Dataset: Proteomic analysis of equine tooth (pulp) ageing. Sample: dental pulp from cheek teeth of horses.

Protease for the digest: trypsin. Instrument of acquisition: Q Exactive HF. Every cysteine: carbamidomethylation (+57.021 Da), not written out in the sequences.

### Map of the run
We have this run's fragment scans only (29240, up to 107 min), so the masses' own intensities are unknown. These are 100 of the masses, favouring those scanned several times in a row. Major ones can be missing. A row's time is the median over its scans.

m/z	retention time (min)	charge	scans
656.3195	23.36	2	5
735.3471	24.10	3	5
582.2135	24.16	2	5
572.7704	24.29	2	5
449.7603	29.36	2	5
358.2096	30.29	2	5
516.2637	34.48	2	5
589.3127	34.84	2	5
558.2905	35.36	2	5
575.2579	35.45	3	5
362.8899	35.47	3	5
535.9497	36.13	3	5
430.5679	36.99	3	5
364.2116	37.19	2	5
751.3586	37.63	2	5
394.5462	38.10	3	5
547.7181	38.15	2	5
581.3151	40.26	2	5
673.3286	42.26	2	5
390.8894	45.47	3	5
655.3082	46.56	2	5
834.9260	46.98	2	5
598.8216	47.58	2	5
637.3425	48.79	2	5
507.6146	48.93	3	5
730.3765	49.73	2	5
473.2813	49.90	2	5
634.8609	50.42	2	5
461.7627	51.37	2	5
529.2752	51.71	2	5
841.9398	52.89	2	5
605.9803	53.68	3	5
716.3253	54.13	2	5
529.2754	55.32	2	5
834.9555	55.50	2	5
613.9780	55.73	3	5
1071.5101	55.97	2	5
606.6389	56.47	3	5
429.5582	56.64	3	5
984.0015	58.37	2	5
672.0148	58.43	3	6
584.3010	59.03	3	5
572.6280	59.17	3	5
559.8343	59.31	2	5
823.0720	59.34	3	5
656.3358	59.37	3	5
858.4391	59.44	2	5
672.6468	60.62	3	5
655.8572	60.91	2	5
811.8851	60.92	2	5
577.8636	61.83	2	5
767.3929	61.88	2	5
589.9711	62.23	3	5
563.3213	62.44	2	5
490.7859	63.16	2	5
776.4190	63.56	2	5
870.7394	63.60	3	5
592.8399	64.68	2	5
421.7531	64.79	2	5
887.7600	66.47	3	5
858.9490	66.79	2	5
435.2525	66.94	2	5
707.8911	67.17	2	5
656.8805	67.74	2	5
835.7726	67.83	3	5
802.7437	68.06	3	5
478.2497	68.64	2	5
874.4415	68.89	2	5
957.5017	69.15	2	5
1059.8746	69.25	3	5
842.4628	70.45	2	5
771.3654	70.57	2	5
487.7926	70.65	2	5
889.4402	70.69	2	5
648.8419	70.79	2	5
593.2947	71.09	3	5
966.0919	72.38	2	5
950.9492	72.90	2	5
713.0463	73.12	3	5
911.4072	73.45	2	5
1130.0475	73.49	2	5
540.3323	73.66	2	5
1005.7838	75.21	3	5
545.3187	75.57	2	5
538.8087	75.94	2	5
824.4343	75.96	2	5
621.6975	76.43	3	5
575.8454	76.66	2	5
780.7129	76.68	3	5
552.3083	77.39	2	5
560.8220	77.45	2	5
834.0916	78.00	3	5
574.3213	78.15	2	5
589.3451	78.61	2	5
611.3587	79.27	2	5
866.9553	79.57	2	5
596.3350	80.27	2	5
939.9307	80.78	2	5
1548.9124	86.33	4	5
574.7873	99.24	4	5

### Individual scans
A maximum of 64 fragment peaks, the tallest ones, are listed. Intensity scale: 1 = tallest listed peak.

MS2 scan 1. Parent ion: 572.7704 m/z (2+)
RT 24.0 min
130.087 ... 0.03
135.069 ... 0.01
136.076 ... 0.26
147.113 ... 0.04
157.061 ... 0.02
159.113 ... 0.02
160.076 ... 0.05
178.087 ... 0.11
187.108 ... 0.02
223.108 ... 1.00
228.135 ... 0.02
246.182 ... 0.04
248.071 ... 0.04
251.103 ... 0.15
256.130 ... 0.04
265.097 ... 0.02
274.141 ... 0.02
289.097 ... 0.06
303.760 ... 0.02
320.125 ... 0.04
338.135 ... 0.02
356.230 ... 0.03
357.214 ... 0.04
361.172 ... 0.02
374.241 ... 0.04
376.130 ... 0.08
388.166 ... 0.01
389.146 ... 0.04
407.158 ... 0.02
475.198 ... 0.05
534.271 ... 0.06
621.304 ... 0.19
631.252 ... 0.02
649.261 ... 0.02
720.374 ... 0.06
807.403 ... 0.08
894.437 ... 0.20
Identified fragments: a2 (223.108), immonium Y (136.076), y8 (894.437), y5 (621.304), b2 (251.103), int. SCQ (376.130), y7 (807.403), y4 (534.271), y6 (720.374), int. CQ (289.097), int. VSCQ (475.198), y1 (147.113), y3-NH3 (357.214), int. SC (248.071), b3-H2O (320.125), y2 (246.182), int. SSV-H2O (256.130), y3 (374.241), y3-H2O (356.230), y1-NH3 (130.087), b3 (338.135), int. SV (187.108), int. SV-CO (159.113), int. SSVS (361.172), int. SSV (274.141), b4-H2O (407.158), int. QV (228.135), int. CQV (388.166)
Putative IDs: {"SYSSVSCQVK": "near certain"}
From: Immmunoglobulin lambda light chain variable region (IGL, A0A0A1E955)

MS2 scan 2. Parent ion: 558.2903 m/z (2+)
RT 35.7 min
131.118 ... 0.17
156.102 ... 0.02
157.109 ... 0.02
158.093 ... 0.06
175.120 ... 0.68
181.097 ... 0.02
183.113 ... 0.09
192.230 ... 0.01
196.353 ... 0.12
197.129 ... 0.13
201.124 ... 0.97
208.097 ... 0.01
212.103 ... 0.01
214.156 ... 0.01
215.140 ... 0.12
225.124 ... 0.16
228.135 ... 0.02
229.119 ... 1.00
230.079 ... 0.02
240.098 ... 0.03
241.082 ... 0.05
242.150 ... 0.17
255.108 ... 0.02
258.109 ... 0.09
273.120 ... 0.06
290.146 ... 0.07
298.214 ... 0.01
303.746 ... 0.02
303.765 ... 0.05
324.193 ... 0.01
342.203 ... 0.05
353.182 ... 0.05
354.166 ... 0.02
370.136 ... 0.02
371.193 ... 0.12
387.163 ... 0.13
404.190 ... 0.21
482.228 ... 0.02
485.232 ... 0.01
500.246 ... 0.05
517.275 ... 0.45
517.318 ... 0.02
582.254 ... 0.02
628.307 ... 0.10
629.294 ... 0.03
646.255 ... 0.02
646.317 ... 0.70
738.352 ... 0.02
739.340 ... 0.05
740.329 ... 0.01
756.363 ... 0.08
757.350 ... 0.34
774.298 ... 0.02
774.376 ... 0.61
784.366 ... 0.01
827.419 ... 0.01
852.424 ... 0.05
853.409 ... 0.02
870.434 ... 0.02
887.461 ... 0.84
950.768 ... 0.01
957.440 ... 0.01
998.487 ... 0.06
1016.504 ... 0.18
Identified fragments: b2 (229.119), a2 (201.124), y7 (887.461), y5 (646.317), y1 (175.120), y6 (774.376), y4 (517.275), y6-NH3 (757.350), y3 (404.190), y8 (1016.504), int. LQ (242.150), y3-NH3 (387.163), int. ELQ (371.193), y5-H2O (628.307), int. QE (258.109), y6-H2O (756.363), y2 (290.146), y8-H2O (998.487), y2-NH3 (273.120), y1-NH3 (158.093), int. ELQ-H2O (353.182), b3 (342.203), y4-NH3 (500.246), y5-NH3 (629.294), int. QE-H2O (240.098), int. LN (228.135), y7-NH3 (870.434), y1-H2O (157.109), int. ND (230.079), b3-H2O (324.193), int. LQ-CO (214.156)
Putative IDs: {"VELQELNDR": "near certain"}
From: Vimentin (VIM, F7B5C4)

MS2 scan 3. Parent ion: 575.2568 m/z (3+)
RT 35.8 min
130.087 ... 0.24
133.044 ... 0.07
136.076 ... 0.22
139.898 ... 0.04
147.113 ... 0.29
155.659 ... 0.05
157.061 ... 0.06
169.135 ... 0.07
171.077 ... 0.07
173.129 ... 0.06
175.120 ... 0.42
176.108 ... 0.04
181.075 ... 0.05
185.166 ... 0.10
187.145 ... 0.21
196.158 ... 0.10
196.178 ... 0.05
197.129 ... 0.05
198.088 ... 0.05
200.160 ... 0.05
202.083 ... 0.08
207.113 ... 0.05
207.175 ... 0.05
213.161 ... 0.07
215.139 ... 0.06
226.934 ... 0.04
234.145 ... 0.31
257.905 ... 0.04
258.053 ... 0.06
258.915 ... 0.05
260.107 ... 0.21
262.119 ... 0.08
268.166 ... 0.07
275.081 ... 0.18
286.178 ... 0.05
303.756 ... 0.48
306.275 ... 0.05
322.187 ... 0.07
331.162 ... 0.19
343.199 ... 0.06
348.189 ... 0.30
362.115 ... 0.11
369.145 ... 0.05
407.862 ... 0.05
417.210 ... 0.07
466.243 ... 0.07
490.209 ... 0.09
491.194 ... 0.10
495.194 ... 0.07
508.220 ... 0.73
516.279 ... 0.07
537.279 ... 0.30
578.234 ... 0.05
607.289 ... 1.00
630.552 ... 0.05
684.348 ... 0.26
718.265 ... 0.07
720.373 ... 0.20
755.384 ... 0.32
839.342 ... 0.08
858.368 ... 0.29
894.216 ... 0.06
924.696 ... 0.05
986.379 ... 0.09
Identified fragments: y5 (607.289), y4 (508.220), y2 (234.145), y3 (348.189), y1 (147.113), y1-NH3 (130.087), int. TI-CO (187.145), int. VC (260.107), y6 (720.373), y3-NH3 (331.162), int. CN (275.081), int. CNS (362.115), y4-NH3 (491.194), int. IV-CO (185.166), b9-H2O (986.379), y4-H2O (490.209), b2 (262.119), b8-CH4SO (839.342), int. NS (202.083), immonium C(cam) (133.044), b6 (718.265), int. IV (213.161), int. TI (215.139), int. TI-H2O (197.129)
Putative IDs: {"FNM[+15.9949]HGDANTIVCNSK": "near certain"}
From: Galectin (A0A9L0RP68)

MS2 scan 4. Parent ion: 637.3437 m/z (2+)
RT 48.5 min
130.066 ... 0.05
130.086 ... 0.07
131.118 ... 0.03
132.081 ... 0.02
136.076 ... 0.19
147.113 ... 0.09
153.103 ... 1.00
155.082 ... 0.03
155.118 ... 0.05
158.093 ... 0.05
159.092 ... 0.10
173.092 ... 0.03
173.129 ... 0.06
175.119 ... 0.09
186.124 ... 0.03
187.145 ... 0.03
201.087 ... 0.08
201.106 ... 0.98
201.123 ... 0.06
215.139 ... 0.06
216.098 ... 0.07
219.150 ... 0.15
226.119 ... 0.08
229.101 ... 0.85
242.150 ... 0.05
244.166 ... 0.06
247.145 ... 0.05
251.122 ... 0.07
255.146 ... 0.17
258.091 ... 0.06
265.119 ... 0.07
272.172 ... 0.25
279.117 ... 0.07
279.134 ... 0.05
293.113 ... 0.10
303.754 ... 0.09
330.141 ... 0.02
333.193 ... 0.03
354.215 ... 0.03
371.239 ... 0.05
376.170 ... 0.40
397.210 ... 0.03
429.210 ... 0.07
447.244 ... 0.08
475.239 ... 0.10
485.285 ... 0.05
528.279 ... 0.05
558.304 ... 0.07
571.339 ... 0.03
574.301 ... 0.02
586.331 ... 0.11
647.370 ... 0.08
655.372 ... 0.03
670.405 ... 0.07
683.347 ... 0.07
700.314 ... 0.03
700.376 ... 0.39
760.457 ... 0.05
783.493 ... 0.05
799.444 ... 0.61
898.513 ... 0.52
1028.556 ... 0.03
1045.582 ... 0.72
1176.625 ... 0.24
Identified fragments: a2 (201.106), b2 (229.101), y9 (1045.582), y7 (799.444), y8 (898.513), b3 (376.170), y6 (700.376), y2 (272.172), y10 (1176.625), y2-NH3 (255.146), int. FV-CO (219.150), y5 (586.331), b4 (475.239), y1 (175.119), a4 (447.244), int. MF (279.117), y6-NH3 (683.347), int. MF-CO (251.122), int. NT (216.098), int. VNTN (429.210), int. FV (247.145), y4 (485.285), y3 (371.239), y1-NH3 (158.093), y9-NH3 (1028.556), y3-NH3 (354.215), int. NTN (330.141)
Putative IDs: {"PMFVVNTNVPR": "near certain"}
From: Macrophage migration inhibitory factor (MIF, F6S243)

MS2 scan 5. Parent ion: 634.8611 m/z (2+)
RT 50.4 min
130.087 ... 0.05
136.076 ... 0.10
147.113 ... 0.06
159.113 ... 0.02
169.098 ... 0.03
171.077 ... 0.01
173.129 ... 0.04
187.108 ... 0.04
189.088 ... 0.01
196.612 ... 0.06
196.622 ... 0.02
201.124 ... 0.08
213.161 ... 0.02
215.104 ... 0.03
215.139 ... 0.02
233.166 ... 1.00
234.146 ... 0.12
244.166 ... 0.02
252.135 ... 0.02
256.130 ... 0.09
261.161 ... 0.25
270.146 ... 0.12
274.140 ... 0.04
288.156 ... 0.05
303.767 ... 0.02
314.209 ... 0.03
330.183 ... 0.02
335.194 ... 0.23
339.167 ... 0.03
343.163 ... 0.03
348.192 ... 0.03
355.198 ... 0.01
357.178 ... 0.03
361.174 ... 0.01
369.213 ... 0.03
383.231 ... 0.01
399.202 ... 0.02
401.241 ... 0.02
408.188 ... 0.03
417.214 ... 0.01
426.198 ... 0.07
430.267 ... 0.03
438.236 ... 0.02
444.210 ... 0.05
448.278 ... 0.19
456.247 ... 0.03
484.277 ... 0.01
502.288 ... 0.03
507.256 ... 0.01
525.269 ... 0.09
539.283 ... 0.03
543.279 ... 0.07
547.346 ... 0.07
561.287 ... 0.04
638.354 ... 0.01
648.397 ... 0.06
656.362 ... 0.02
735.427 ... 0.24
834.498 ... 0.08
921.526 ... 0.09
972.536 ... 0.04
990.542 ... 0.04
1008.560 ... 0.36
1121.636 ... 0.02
Identified fragments: a2 (233.166), y10 (1008.560), b2 (261.161), y7 (735.427), y3 (335.194), y4 (448.278), int. LSS-H2O (270.146), y2 (234.146), y9 (921.526), int. SSV-H2O (256.130), int. LS (201.124), y8 (834.498), y5 (547.346), y1 (147.113), y6 (648.397), y1-NH3 (130.087), int. LSS (288.156), int. LS-CO (173.129), int. SV (187.108), int. SSV (274.140), y10-H2O (990.542), y4-H2O (430.267), b3 (348.192), int. TVL (314.209), int. SV-H2O (169.098), y11 (1121.636), b3-H2O (330.183), int. STVL (401.241), int. LT (215.139), int. SV-CO (159.113), int. VL (213.161), int. ST (189.088), int. SSVS (361.174), b4-H2O (417.214), int. ST-H2O (171.077)
Putative IDs: {"FLSSVSTVLTSK": "near certain"}
From: Hemoglobin subunit alpha (HBA, P01958) (or a close relative)

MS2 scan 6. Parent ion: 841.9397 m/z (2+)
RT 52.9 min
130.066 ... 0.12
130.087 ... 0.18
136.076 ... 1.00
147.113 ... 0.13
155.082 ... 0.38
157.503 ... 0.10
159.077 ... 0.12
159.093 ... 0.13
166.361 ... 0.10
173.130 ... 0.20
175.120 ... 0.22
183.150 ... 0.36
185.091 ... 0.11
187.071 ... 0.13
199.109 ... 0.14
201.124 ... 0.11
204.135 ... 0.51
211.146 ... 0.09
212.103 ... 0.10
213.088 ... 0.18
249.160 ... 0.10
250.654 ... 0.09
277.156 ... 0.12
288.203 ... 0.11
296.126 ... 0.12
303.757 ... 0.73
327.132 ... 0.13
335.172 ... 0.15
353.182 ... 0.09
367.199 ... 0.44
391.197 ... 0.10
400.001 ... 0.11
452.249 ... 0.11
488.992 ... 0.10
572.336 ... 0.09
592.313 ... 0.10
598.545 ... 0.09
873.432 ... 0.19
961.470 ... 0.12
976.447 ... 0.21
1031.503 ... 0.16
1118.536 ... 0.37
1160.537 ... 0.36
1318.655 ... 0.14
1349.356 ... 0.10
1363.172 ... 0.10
Identified fragments: immonium Y (136.076), y2 (204.135), y3 (367.199), y10 (1118.536), a2 (183.150), y7 (873.432), y1-NH3 (130.087), y9 (1031.503), y12 (1318.655), y1 (147.113), int. PGPTV (452.249), b2 (211.146), int. PGPT (353.182)
Putative IDs: {"LPGPTVSASYTLEYGK": "near certain"}
From: Adenine phosphoribosyltransferase (APRT, F6RHD5)

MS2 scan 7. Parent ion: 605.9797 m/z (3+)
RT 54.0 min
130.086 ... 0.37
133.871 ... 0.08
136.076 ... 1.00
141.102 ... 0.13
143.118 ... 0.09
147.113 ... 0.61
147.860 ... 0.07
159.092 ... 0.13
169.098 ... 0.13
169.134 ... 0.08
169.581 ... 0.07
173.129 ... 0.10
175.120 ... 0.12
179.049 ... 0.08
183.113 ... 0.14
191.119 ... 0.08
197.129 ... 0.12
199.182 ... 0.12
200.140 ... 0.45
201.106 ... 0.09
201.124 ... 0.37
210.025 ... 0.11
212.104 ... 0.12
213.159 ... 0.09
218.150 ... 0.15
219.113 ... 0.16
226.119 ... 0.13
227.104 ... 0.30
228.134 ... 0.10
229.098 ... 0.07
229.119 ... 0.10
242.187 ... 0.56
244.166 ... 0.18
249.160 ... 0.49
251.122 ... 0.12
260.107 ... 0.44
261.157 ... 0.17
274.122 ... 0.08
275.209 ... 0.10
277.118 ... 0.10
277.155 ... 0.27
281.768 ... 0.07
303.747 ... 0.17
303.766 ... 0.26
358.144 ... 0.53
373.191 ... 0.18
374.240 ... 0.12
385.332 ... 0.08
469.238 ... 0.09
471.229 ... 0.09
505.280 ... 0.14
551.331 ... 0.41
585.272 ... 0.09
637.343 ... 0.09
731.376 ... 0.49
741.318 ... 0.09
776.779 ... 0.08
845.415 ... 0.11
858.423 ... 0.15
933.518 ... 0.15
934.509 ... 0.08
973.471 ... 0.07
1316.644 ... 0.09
Identified fragments: y1 (147.113), int. PME (358.144), y6 (731.376), b2 (260.107), y1-NH3 (130.086), b3 (373.191), y2 (261.157), b7 (858.423), y4 (505.280), y3 (374.240), y7 (845.415), int. PMEIN (585.272), int. PMEI (471.229)
Putative IDs: {"MQLKPMEINPEMLNK": "near certain"}
From: Ubiquitin carboxyl-terminal hydrolase isozyme L1 (UCHL1, Q9GM50)

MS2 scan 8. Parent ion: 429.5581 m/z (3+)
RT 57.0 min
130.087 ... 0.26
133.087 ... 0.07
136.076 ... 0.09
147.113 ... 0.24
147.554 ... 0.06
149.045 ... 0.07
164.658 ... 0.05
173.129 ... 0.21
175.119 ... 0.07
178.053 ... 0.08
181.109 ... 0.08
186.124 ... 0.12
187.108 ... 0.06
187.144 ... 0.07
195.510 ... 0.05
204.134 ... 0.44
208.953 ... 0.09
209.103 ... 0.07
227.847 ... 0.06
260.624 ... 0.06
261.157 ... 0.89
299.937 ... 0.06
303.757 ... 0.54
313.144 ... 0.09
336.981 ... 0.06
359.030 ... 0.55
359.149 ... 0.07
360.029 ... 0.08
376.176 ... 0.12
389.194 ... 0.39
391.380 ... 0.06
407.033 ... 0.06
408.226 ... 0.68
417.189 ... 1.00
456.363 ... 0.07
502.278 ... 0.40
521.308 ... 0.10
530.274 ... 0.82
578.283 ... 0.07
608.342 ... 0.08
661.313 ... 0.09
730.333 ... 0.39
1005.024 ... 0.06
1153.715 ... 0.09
Identified fragments: b4-H2O (417.189), y3 (261.157), b5-H2O (530.274), y4 (408.226), y2 (204.134), y1-NH3 (130.087), y1 (147.113), y2-H2O (186.124), y5 (521.308), b6-H2O (661.313), int. AH-CO (181.109), y6 (608.342), int. AH (209.103), y2-NH3 (187.108)
Putative IDs: {"EPAHLMSLFGGK": "near certain"}
From: Gelsolin (GSN, Q28372)

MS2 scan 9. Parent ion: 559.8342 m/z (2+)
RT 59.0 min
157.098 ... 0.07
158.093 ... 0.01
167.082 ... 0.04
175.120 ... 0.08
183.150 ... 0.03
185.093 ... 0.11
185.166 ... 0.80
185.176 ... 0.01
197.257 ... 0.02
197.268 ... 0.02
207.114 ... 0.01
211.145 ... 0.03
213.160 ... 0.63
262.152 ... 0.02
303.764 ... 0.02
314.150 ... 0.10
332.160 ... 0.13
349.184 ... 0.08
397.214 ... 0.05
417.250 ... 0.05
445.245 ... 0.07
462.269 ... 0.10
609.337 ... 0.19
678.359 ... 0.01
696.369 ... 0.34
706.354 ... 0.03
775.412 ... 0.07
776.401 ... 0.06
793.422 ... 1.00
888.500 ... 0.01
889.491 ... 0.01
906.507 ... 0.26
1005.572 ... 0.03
Identified fragments: y7 (793.422), a2 (185.166), b2 (213.160), y6 (696.369), y8 (906.507), y5 (609.337), y3-NH3 (332.160), int. PS (185.093), y4 (462.269), y3 (349.184), y1 (175.120), y7-H2O (775.412), int. PS-CO (157.098), y4-NH3 (445.245), y7-NH3 (776.401), y7(2+) (397.214), int. PS-H2O (167.082), int. LP-CO (183.150), y9 (1005.572), int. LP (211.145), y2 (262.152), y6-H2O (678.359), y8-H2O (888.500), y1-NH3 (158.093)
Putative IDs: {"LVLPSFISSR": "near certain"}
From: Methanethiol oxidase (SELENBP1, A0A5F5PKV5)

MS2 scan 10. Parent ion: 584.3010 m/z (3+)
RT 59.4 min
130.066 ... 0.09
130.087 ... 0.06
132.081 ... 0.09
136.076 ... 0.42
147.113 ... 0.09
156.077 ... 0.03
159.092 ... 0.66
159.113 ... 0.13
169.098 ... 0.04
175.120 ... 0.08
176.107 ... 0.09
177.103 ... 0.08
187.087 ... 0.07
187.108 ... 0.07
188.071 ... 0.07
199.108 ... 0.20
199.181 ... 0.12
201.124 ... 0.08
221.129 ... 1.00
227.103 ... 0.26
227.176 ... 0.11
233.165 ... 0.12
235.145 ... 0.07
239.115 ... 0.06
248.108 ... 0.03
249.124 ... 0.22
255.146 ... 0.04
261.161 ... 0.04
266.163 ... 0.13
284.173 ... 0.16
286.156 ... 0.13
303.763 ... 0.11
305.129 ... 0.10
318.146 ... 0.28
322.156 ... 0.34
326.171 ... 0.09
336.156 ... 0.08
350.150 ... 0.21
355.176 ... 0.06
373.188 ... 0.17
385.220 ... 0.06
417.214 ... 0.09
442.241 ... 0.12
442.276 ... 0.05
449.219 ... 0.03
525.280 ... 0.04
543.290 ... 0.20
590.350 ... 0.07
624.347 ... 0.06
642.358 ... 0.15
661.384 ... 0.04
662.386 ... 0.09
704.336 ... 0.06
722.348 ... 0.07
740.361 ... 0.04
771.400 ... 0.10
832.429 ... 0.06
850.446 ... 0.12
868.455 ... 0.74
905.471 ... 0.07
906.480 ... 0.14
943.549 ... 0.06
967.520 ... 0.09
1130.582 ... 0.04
Identified fragments: a2 (221.129), y8 (868.455), immonium W (159.092), immonium Y (136.076), int. WY-CO (322.156), b3-H2O (318.146), int. PE (227.103), b2 (249.124), int. WY (350.150), int. PE-CO (199.108), y5 (543.290), int. SVW (373.188), y2 (284.173), y6 (642.358), y2-H2O (266.163), int. SV-CO (159.113), int. VW (286.156), y4 (442.241), y8-H2O (850.446), y7 (771.400), y1 (147.113), int. VPE (326.171), y9 (967.520), b4-H2O (417.214), b3 (336.156), int. VT (201.124), int. SV (187.108), y6-H2O (624.347), y1-NH3 (130.087), y3 (385.220), int. SVW-H2O (355.176), int. TH (239.115), y5-H2O (525.280), y10 (1130.582), int. SV-H2O (169.098), int. VWY (449.219)
Putative IDs: {"TFSVWYVPEVTGTHK": "near certain"}
From: Filamin A (FLNA, F7BH02)

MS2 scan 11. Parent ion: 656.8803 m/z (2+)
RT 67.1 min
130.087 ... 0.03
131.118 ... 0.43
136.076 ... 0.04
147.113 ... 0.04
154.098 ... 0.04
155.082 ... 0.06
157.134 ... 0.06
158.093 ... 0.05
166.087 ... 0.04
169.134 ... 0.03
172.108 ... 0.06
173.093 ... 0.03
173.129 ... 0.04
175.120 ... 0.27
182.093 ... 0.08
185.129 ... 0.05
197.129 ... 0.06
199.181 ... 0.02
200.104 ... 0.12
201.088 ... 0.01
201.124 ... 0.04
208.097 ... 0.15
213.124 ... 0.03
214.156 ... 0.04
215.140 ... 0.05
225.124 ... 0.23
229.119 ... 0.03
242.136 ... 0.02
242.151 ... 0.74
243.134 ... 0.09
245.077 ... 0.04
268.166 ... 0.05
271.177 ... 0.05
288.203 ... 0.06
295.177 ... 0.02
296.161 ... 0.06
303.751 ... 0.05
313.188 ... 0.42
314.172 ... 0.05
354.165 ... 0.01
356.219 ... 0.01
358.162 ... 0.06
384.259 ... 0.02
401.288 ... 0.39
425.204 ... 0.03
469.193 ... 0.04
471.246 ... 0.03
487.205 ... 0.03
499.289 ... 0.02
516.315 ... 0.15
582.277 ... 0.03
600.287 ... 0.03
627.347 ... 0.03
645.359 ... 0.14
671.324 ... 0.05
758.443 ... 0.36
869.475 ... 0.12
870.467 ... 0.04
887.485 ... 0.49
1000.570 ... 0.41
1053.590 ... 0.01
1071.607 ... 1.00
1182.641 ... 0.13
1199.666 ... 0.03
Identified fragments: y9 (1071.607), b2 (242.151), y7 (887.485), b3 (313.188), y8 (1000.570), y3 (401.288), y6 (758.443), y1 (175.120), b2-NH3 (225.124), y4 (516.315), y5 (645.359), y10-NH3 (1182.641), y7-H2O (869.475), int. QA (200.104), int. IE (243.134), int. LED (358.162), int. AI-CO (157.134), y2 (288.203), b3-NH3 (296.161), int. QA-CO (172.108), int. IE-CO (215.140), int. AI (185.129), int. AIE (314.172), y2-NH3 (271.177), y1-NH3 (158.093), a2 (214.156), int. DL-CO (201.124), int. ED (245.077), y7-NH3 (870.467), int. DL (229.119), y10 (1199.666), int. LEDL (471.246), y5-H2O (627.347), int. ELED (487.205), y3-NH3 (384.259), b3-H2O (295.177), y4-NH3 (499.289), y9-H2O (1053.590), int. IEL (356.219)
Putative IDs: {"IQAIELEDLLR": "near certain"}
From: Biglycan (BGN, O46403)

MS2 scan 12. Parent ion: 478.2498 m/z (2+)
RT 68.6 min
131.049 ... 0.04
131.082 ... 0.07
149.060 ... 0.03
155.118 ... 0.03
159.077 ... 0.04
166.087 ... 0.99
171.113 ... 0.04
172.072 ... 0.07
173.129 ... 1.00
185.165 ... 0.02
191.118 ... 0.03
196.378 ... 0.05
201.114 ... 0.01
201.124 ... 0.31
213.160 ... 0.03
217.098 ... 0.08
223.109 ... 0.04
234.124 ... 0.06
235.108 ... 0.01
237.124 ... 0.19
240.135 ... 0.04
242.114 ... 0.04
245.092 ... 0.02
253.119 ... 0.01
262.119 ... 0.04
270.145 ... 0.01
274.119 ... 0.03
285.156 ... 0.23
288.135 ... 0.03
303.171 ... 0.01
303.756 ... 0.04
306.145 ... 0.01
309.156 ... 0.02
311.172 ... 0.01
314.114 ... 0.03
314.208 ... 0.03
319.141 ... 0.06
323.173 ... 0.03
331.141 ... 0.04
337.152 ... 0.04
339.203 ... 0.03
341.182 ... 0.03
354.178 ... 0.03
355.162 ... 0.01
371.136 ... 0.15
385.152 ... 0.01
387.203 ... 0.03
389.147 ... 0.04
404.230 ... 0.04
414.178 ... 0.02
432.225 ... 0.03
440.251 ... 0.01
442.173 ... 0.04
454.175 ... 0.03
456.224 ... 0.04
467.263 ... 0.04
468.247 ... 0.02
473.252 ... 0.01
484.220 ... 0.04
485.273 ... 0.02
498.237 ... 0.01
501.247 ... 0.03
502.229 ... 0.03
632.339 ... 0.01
Identified fragments: a2 (173.129), y1 (166.087), b2 (201.124), int. LGN (285.156), y2 (237.124), int. FS-H2O (217.098), int. SA-CO (131.082), int. GN (172.072), int. GNF (319.141), int. NF-CO (234.124), int. SA (159.077), int. LG (171.113), b5-H2O (467.263), int. NF (262.119), int. LGNF (432.225), int. VL (213.160), b3 (314.208), b5 (485.273), b5-NH3 (468.247), int. VL-CO (185.165), y3-H2O (306.145), b6 (632.339), int. FS (235.108)
Putative IDs: {"TVLGNFSAF": "near certain"}
From: Albumin (ALB, P35747)

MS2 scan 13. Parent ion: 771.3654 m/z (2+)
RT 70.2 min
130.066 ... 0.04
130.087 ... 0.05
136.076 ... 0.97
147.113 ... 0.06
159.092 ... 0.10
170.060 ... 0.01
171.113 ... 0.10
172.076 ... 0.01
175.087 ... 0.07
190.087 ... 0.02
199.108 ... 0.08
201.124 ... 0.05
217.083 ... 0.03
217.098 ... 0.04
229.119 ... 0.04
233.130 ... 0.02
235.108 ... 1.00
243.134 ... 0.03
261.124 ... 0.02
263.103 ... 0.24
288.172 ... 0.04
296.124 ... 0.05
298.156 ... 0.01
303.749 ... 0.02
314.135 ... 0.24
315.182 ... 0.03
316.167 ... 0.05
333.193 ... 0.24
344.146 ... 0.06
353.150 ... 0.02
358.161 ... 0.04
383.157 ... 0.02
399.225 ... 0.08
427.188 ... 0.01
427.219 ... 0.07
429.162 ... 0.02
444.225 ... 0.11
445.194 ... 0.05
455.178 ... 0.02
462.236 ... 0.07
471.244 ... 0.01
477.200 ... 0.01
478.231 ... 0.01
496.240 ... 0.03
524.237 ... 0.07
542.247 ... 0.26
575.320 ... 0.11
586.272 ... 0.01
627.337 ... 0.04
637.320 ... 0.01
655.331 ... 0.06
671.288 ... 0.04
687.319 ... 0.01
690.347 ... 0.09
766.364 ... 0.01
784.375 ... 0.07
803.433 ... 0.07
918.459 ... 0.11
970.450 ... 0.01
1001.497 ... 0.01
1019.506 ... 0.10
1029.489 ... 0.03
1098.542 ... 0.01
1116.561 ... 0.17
Identified fragments: a2 (235.108), immonium Y (136.076), int. PTDID (542.247), int. PTD (314.135), y2 (333.193), b2 (263.103), y9 (1116.561), y3-H2O (444.225), y4 (575.320), y7 (918.459), y8 (1019.506), immonium W (159.092), int. PT-CO (171.113), y5 (690.347), int. PT (199.108), int. PTDI (427.219), y3 (462.236), y6 (803.433), int. PTDIDI (655.331), y1 (147.113), int. DID (344.146), int. PTD-H2O (296.124), int. TDID (445.194), y1-NH3 (130.087), int. DI-CO (201.124), y2-NH3 (316.167), int. DIE (358.161), int. DI (229.119), int. TD (217.083), y2-H2O (315.182), int. IE (243.134), int. YP (261.124), int. YP-CO (233.130), int. IDIE (471.244), y8-H2O (1001.497), y9-H2O (1098.542), int. YPTD (477.200)
Putative IDs: {"DFYPTDIDIEWK": "near certain"}
From: Immunoglobulin heavy constant mu (IGHM, A0A5F5PLA4)

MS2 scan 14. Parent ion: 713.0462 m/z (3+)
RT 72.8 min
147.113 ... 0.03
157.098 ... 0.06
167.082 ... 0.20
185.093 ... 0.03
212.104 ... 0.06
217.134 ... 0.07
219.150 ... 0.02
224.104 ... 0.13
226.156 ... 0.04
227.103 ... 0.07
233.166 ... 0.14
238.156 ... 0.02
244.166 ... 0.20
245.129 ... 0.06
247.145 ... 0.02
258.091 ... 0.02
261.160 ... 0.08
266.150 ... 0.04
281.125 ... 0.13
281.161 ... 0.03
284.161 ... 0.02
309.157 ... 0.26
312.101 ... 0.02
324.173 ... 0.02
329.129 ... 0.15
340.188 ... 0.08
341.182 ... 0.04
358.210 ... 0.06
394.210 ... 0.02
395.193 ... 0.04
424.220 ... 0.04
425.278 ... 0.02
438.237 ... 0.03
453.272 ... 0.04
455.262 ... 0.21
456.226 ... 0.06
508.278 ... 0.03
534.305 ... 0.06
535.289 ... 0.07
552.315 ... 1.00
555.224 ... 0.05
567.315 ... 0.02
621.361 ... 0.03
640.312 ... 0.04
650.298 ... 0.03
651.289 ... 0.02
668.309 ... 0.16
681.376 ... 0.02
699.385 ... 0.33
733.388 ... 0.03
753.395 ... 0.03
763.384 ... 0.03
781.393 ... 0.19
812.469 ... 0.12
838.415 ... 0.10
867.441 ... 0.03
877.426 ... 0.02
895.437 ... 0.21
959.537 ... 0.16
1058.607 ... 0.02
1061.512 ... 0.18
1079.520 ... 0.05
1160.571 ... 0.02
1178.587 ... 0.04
Identified fragments: y5 (552.315), y6 (699.385), int. PPN (309.157), b9 (895.437), y4 (455.262), y2 (244.166), int. PS-H2O (167.082), b7 (781.393), b11-H2O (1061.512), b6 (668.309), y8 (959.537), b3 (329.129), int. FI-CO (233.166), y7 (812.469), b8 (838.415), int. FI (261.160), int. PEL (340.188), y5-NH3 (535.289), int. FP-CO (217.134), int. PE (227.103), int. FP (245.129), y3 (358.210), int. FPPN (456.226), int. PN (212.104), int. PS-CO (157.098), b11 (1079.520), b5 (555.224), b12 (1178.587), y2-H2O (226.156), a6 (640.312), int. PELL (453.272), int. PAPE (395.193), int. PAP (266.150), y3-NH3 (341.182), a7 (753.395), int. PAPEL (508.278), int. PAPELL (621.361), y1 (147.113), int. PS (185.093), y4-NH3 (438.237), b7-H2O (763.384), a9 (867.441), b6-H2O (650.298), b12-H2O (1160.571), int. VF (247.145), b9-H2O (877.426), b2 (258.091), int. VF-CO (219.150), int. PELLGG (567.315), int. PSV (284.161), y9 (1058.607)
Putative IDs: {"CPAPELLGGPSVFIFPPNPK": "near certain"}
From: Immunoglobulin heavy constant mu (IGHM, A0A3Q2I9S7)

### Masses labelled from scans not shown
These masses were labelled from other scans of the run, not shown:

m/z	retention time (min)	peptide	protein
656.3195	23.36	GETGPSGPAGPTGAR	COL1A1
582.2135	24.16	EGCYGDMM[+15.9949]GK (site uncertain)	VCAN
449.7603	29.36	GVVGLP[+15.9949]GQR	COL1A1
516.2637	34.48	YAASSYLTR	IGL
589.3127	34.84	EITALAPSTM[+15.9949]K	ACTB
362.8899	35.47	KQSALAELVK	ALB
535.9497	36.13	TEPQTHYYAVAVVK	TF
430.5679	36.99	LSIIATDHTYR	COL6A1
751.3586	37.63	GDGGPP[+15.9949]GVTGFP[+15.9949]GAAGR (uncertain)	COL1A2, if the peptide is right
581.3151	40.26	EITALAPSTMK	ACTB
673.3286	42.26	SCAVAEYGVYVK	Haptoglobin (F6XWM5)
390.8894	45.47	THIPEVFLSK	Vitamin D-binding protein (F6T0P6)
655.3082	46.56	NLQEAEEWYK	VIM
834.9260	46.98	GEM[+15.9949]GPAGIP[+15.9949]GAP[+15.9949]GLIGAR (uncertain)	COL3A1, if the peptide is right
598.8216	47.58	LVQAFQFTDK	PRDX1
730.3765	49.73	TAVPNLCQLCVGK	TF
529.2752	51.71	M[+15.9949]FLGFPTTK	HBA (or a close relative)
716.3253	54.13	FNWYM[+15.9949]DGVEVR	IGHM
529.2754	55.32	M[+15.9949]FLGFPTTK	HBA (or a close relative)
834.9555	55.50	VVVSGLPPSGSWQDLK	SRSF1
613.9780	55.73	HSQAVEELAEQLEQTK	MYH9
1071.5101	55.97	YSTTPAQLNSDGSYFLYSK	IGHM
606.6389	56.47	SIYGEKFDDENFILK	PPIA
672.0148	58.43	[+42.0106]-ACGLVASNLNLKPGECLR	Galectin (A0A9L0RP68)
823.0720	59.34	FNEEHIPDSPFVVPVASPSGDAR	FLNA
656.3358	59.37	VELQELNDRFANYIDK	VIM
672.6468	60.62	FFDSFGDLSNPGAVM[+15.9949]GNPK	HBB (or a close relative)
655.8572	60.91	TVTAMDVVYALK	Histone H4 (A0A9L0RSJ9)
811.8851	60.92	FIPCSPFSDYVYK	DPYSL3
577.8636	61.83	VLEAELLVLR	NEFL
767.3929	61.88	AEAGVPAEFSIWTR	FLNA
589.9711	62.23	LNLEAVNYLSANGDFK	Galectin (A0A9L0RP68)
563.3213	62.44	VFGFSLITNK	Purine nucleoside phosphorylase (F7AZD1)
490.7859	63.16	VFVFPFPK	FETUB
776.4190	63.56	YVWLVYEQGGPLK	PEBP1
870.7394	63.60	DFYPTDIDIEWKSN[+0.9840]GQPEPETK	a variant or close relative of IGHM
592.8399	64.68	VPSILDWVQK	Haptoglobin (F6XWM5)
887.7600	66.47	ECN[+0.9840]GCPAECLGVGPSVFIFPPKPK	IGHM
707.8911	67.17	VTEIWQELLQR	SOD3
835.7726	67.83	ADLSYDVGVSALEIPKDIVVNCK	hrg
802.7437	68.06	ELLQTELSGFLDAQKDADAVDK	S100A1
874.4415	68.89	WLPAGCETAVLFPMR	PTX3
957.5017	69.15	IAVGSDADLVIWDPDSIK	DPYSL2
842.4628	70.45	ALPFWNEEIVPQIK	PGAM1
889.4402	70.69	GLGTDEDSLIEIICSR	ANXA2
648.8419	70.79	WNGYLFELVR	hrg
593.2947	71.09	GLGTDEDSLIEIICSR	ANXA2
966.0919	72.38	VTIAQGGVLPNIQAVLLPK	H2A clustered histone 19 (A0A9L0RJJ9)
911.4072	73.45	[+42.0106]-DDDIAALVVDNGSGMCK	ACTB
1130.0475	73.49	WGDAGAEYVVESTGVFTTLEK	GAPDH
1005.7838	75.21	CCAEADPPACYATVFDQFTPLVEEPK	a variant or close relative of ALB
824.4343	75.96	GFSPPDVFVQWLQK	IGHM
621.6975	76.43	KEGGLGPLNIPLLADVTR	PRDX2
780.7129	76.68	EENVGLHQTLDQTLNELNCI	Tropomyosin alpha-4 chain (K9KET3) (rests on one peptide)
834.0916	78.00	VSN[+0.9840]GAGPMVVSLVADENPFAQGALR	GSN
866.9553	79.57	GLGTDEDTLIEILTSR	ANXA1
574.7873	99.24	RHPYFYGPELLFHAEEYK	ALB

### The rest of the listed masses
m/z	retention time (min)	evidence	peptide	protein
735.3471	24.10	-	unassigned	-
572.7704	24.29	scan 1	SYSSVSCQVK	IGL
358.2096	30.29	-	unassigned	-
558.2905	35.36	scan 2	VELQELNDR	VIM
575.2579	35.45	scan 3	FNM[+15.9949]HGDANTIVCNSK	Galectin (A0A9L0RP68)
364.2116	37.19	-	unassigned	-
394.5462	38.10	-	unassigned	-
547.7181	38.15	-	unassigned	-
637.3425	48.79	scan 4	PMFVVNTNVPR	MIF
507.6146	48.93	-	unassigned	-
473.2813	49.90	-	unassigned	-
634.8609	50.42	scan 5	FLSSVSTVLTSK	HBA (or a close relative)
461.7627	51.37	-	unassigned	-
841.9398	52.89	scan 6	LPGPTVSASYTLEYGK	APRT
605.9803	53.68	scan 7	MQLKPMEINPEMLNK	UCHL1
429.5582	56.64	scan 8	EPAHLMSLFGGK	GSN
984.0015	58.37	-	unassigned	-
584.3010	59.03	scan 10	TFSVWYVPEVTGTHK	FLNA
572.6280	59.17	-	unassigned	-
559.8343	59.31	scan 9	LVLPSFISSR	SELENBP1
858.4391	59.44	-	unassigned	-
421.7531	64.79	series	probably a PEG-type polymer or detergent, one of a series 44.026 Da apart in neutral mass	-
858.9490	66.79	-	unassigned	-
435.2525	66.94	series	probably a PEG-type polymer or detergent, one of a series 44.026 Da apart in neutral mass	-
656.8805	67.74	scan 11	IQAIELEDLLR	BGN
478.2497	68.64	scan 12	TVLGNFSAF	ALB
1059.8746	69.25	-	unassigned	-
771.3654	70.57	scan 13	DFYPTDIDIEWK	IGHM
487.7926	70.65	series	probably a PEG-type polymer or detergent, one of a series 44.026 Da apart in neutral mass	-
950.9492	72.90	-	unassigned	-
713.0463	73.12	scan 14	CPAPELLGGPSVFIFPPNPK	IGHM
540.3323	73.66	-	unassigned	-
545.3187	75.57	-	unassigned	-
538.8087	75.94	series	probably a PEG-type polymer or detergent, one of a series 44.026 Da apart in neutral mass	-
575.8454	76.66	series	probably a PEG-type polymer or detergent, one of a series 44.026 Da apart in neutral mass	-
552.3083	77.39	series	probably a PEG-type polymer or detergent, one of a series 44.026 Da apart in neutral mass	-
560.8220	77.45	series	probably a PEG-type polymer or detergent, one of a series 44.026 Da apart in neutral mass	-
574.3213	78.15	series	probably a PEG-type polymer or detergent, one of a series 44.026 Da apart in neutral mass	-
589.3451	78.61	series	probably a PEG-type polymer or detergent, one of a series 44.026 Da apart in neutral mass	-
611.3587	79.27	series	probably a PEG-type polymer or detergent, one of a series 44.026 Da apart in neutral mass	-
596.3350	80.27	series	probably a PEG-type polymer or detergent, one of a series 44.026 Da apart in neutral mass	-
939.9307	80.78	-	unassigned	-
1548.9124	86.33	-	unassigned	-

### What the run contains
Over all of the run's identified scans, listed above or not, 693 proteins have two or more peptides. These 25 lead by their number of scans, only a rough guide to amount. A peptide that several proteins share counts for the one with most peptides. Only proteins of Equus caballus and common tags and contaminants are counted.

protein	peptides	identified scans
Albumin (ALB, P35747)	100	761
Vimentin (VIM, F7B5C4)	69	601
Actin, cytoplasmic 1 (ACTB, P60708)	46	412
Filamin A (FLNA, F7BH02)	97	265
Myosin-9 (MYH9, F6X485)	67	173
Serotransferrin (TF, P27425)	31	172
Fibrillin-1 (FBN1, F7CKI7)	68	162
Hemoglobin subunit beta (HBB, P02062)	16	140
Collagen type I alpha 1 chain (COL1A1, A0A9L0RB71)	38	136
Immunoglobulin heavy constant mu (IGHM, A0A5F5PLA4)	22	125
Immmunoglobulin lambda light chain variable region (IGL, A0A0A1E955)	21	117
Tubulin beta chain (TUBB4A, A0A3Q2H3R5)	29	115
Immunoglobulin heavy constant mu (IGHM, H9GZQ9)	28	114
Collagen type III alpha 1 chain (COL3A1, A0A9L0T3T3)	34	110
Collagen alpha-3(VI) chain (COL6A3, A0A5F5PTP6)	46	106
Pyruvate kinase (PKM, A0A3Q2I196)	27	106
Tenascin (TNC, A0A3Q2HD92)	46	105
Collagen type I alpha 2 chain (COL1A2, F6RTI8)	40	101
Immunoglobulin heavy constant mu (IGHM, A0A3Q2I9S7)	17	101
Fibronectin (FN1, Q28377)	46	98
Galectin (A0A9L0RP68)	13	98
Hemoglobin subunit alpha (HBA, P01958)	10	97
Methanethiol oxidase (SELENBP1, A0A5F5PKV5)	26	96
Filamin B (FLNB, A0A5F5PVA4)	56	94
Glyceraldehyde-3-phosphate dehydrogenase (GAPDH, A0A9L0SCR2)	19	80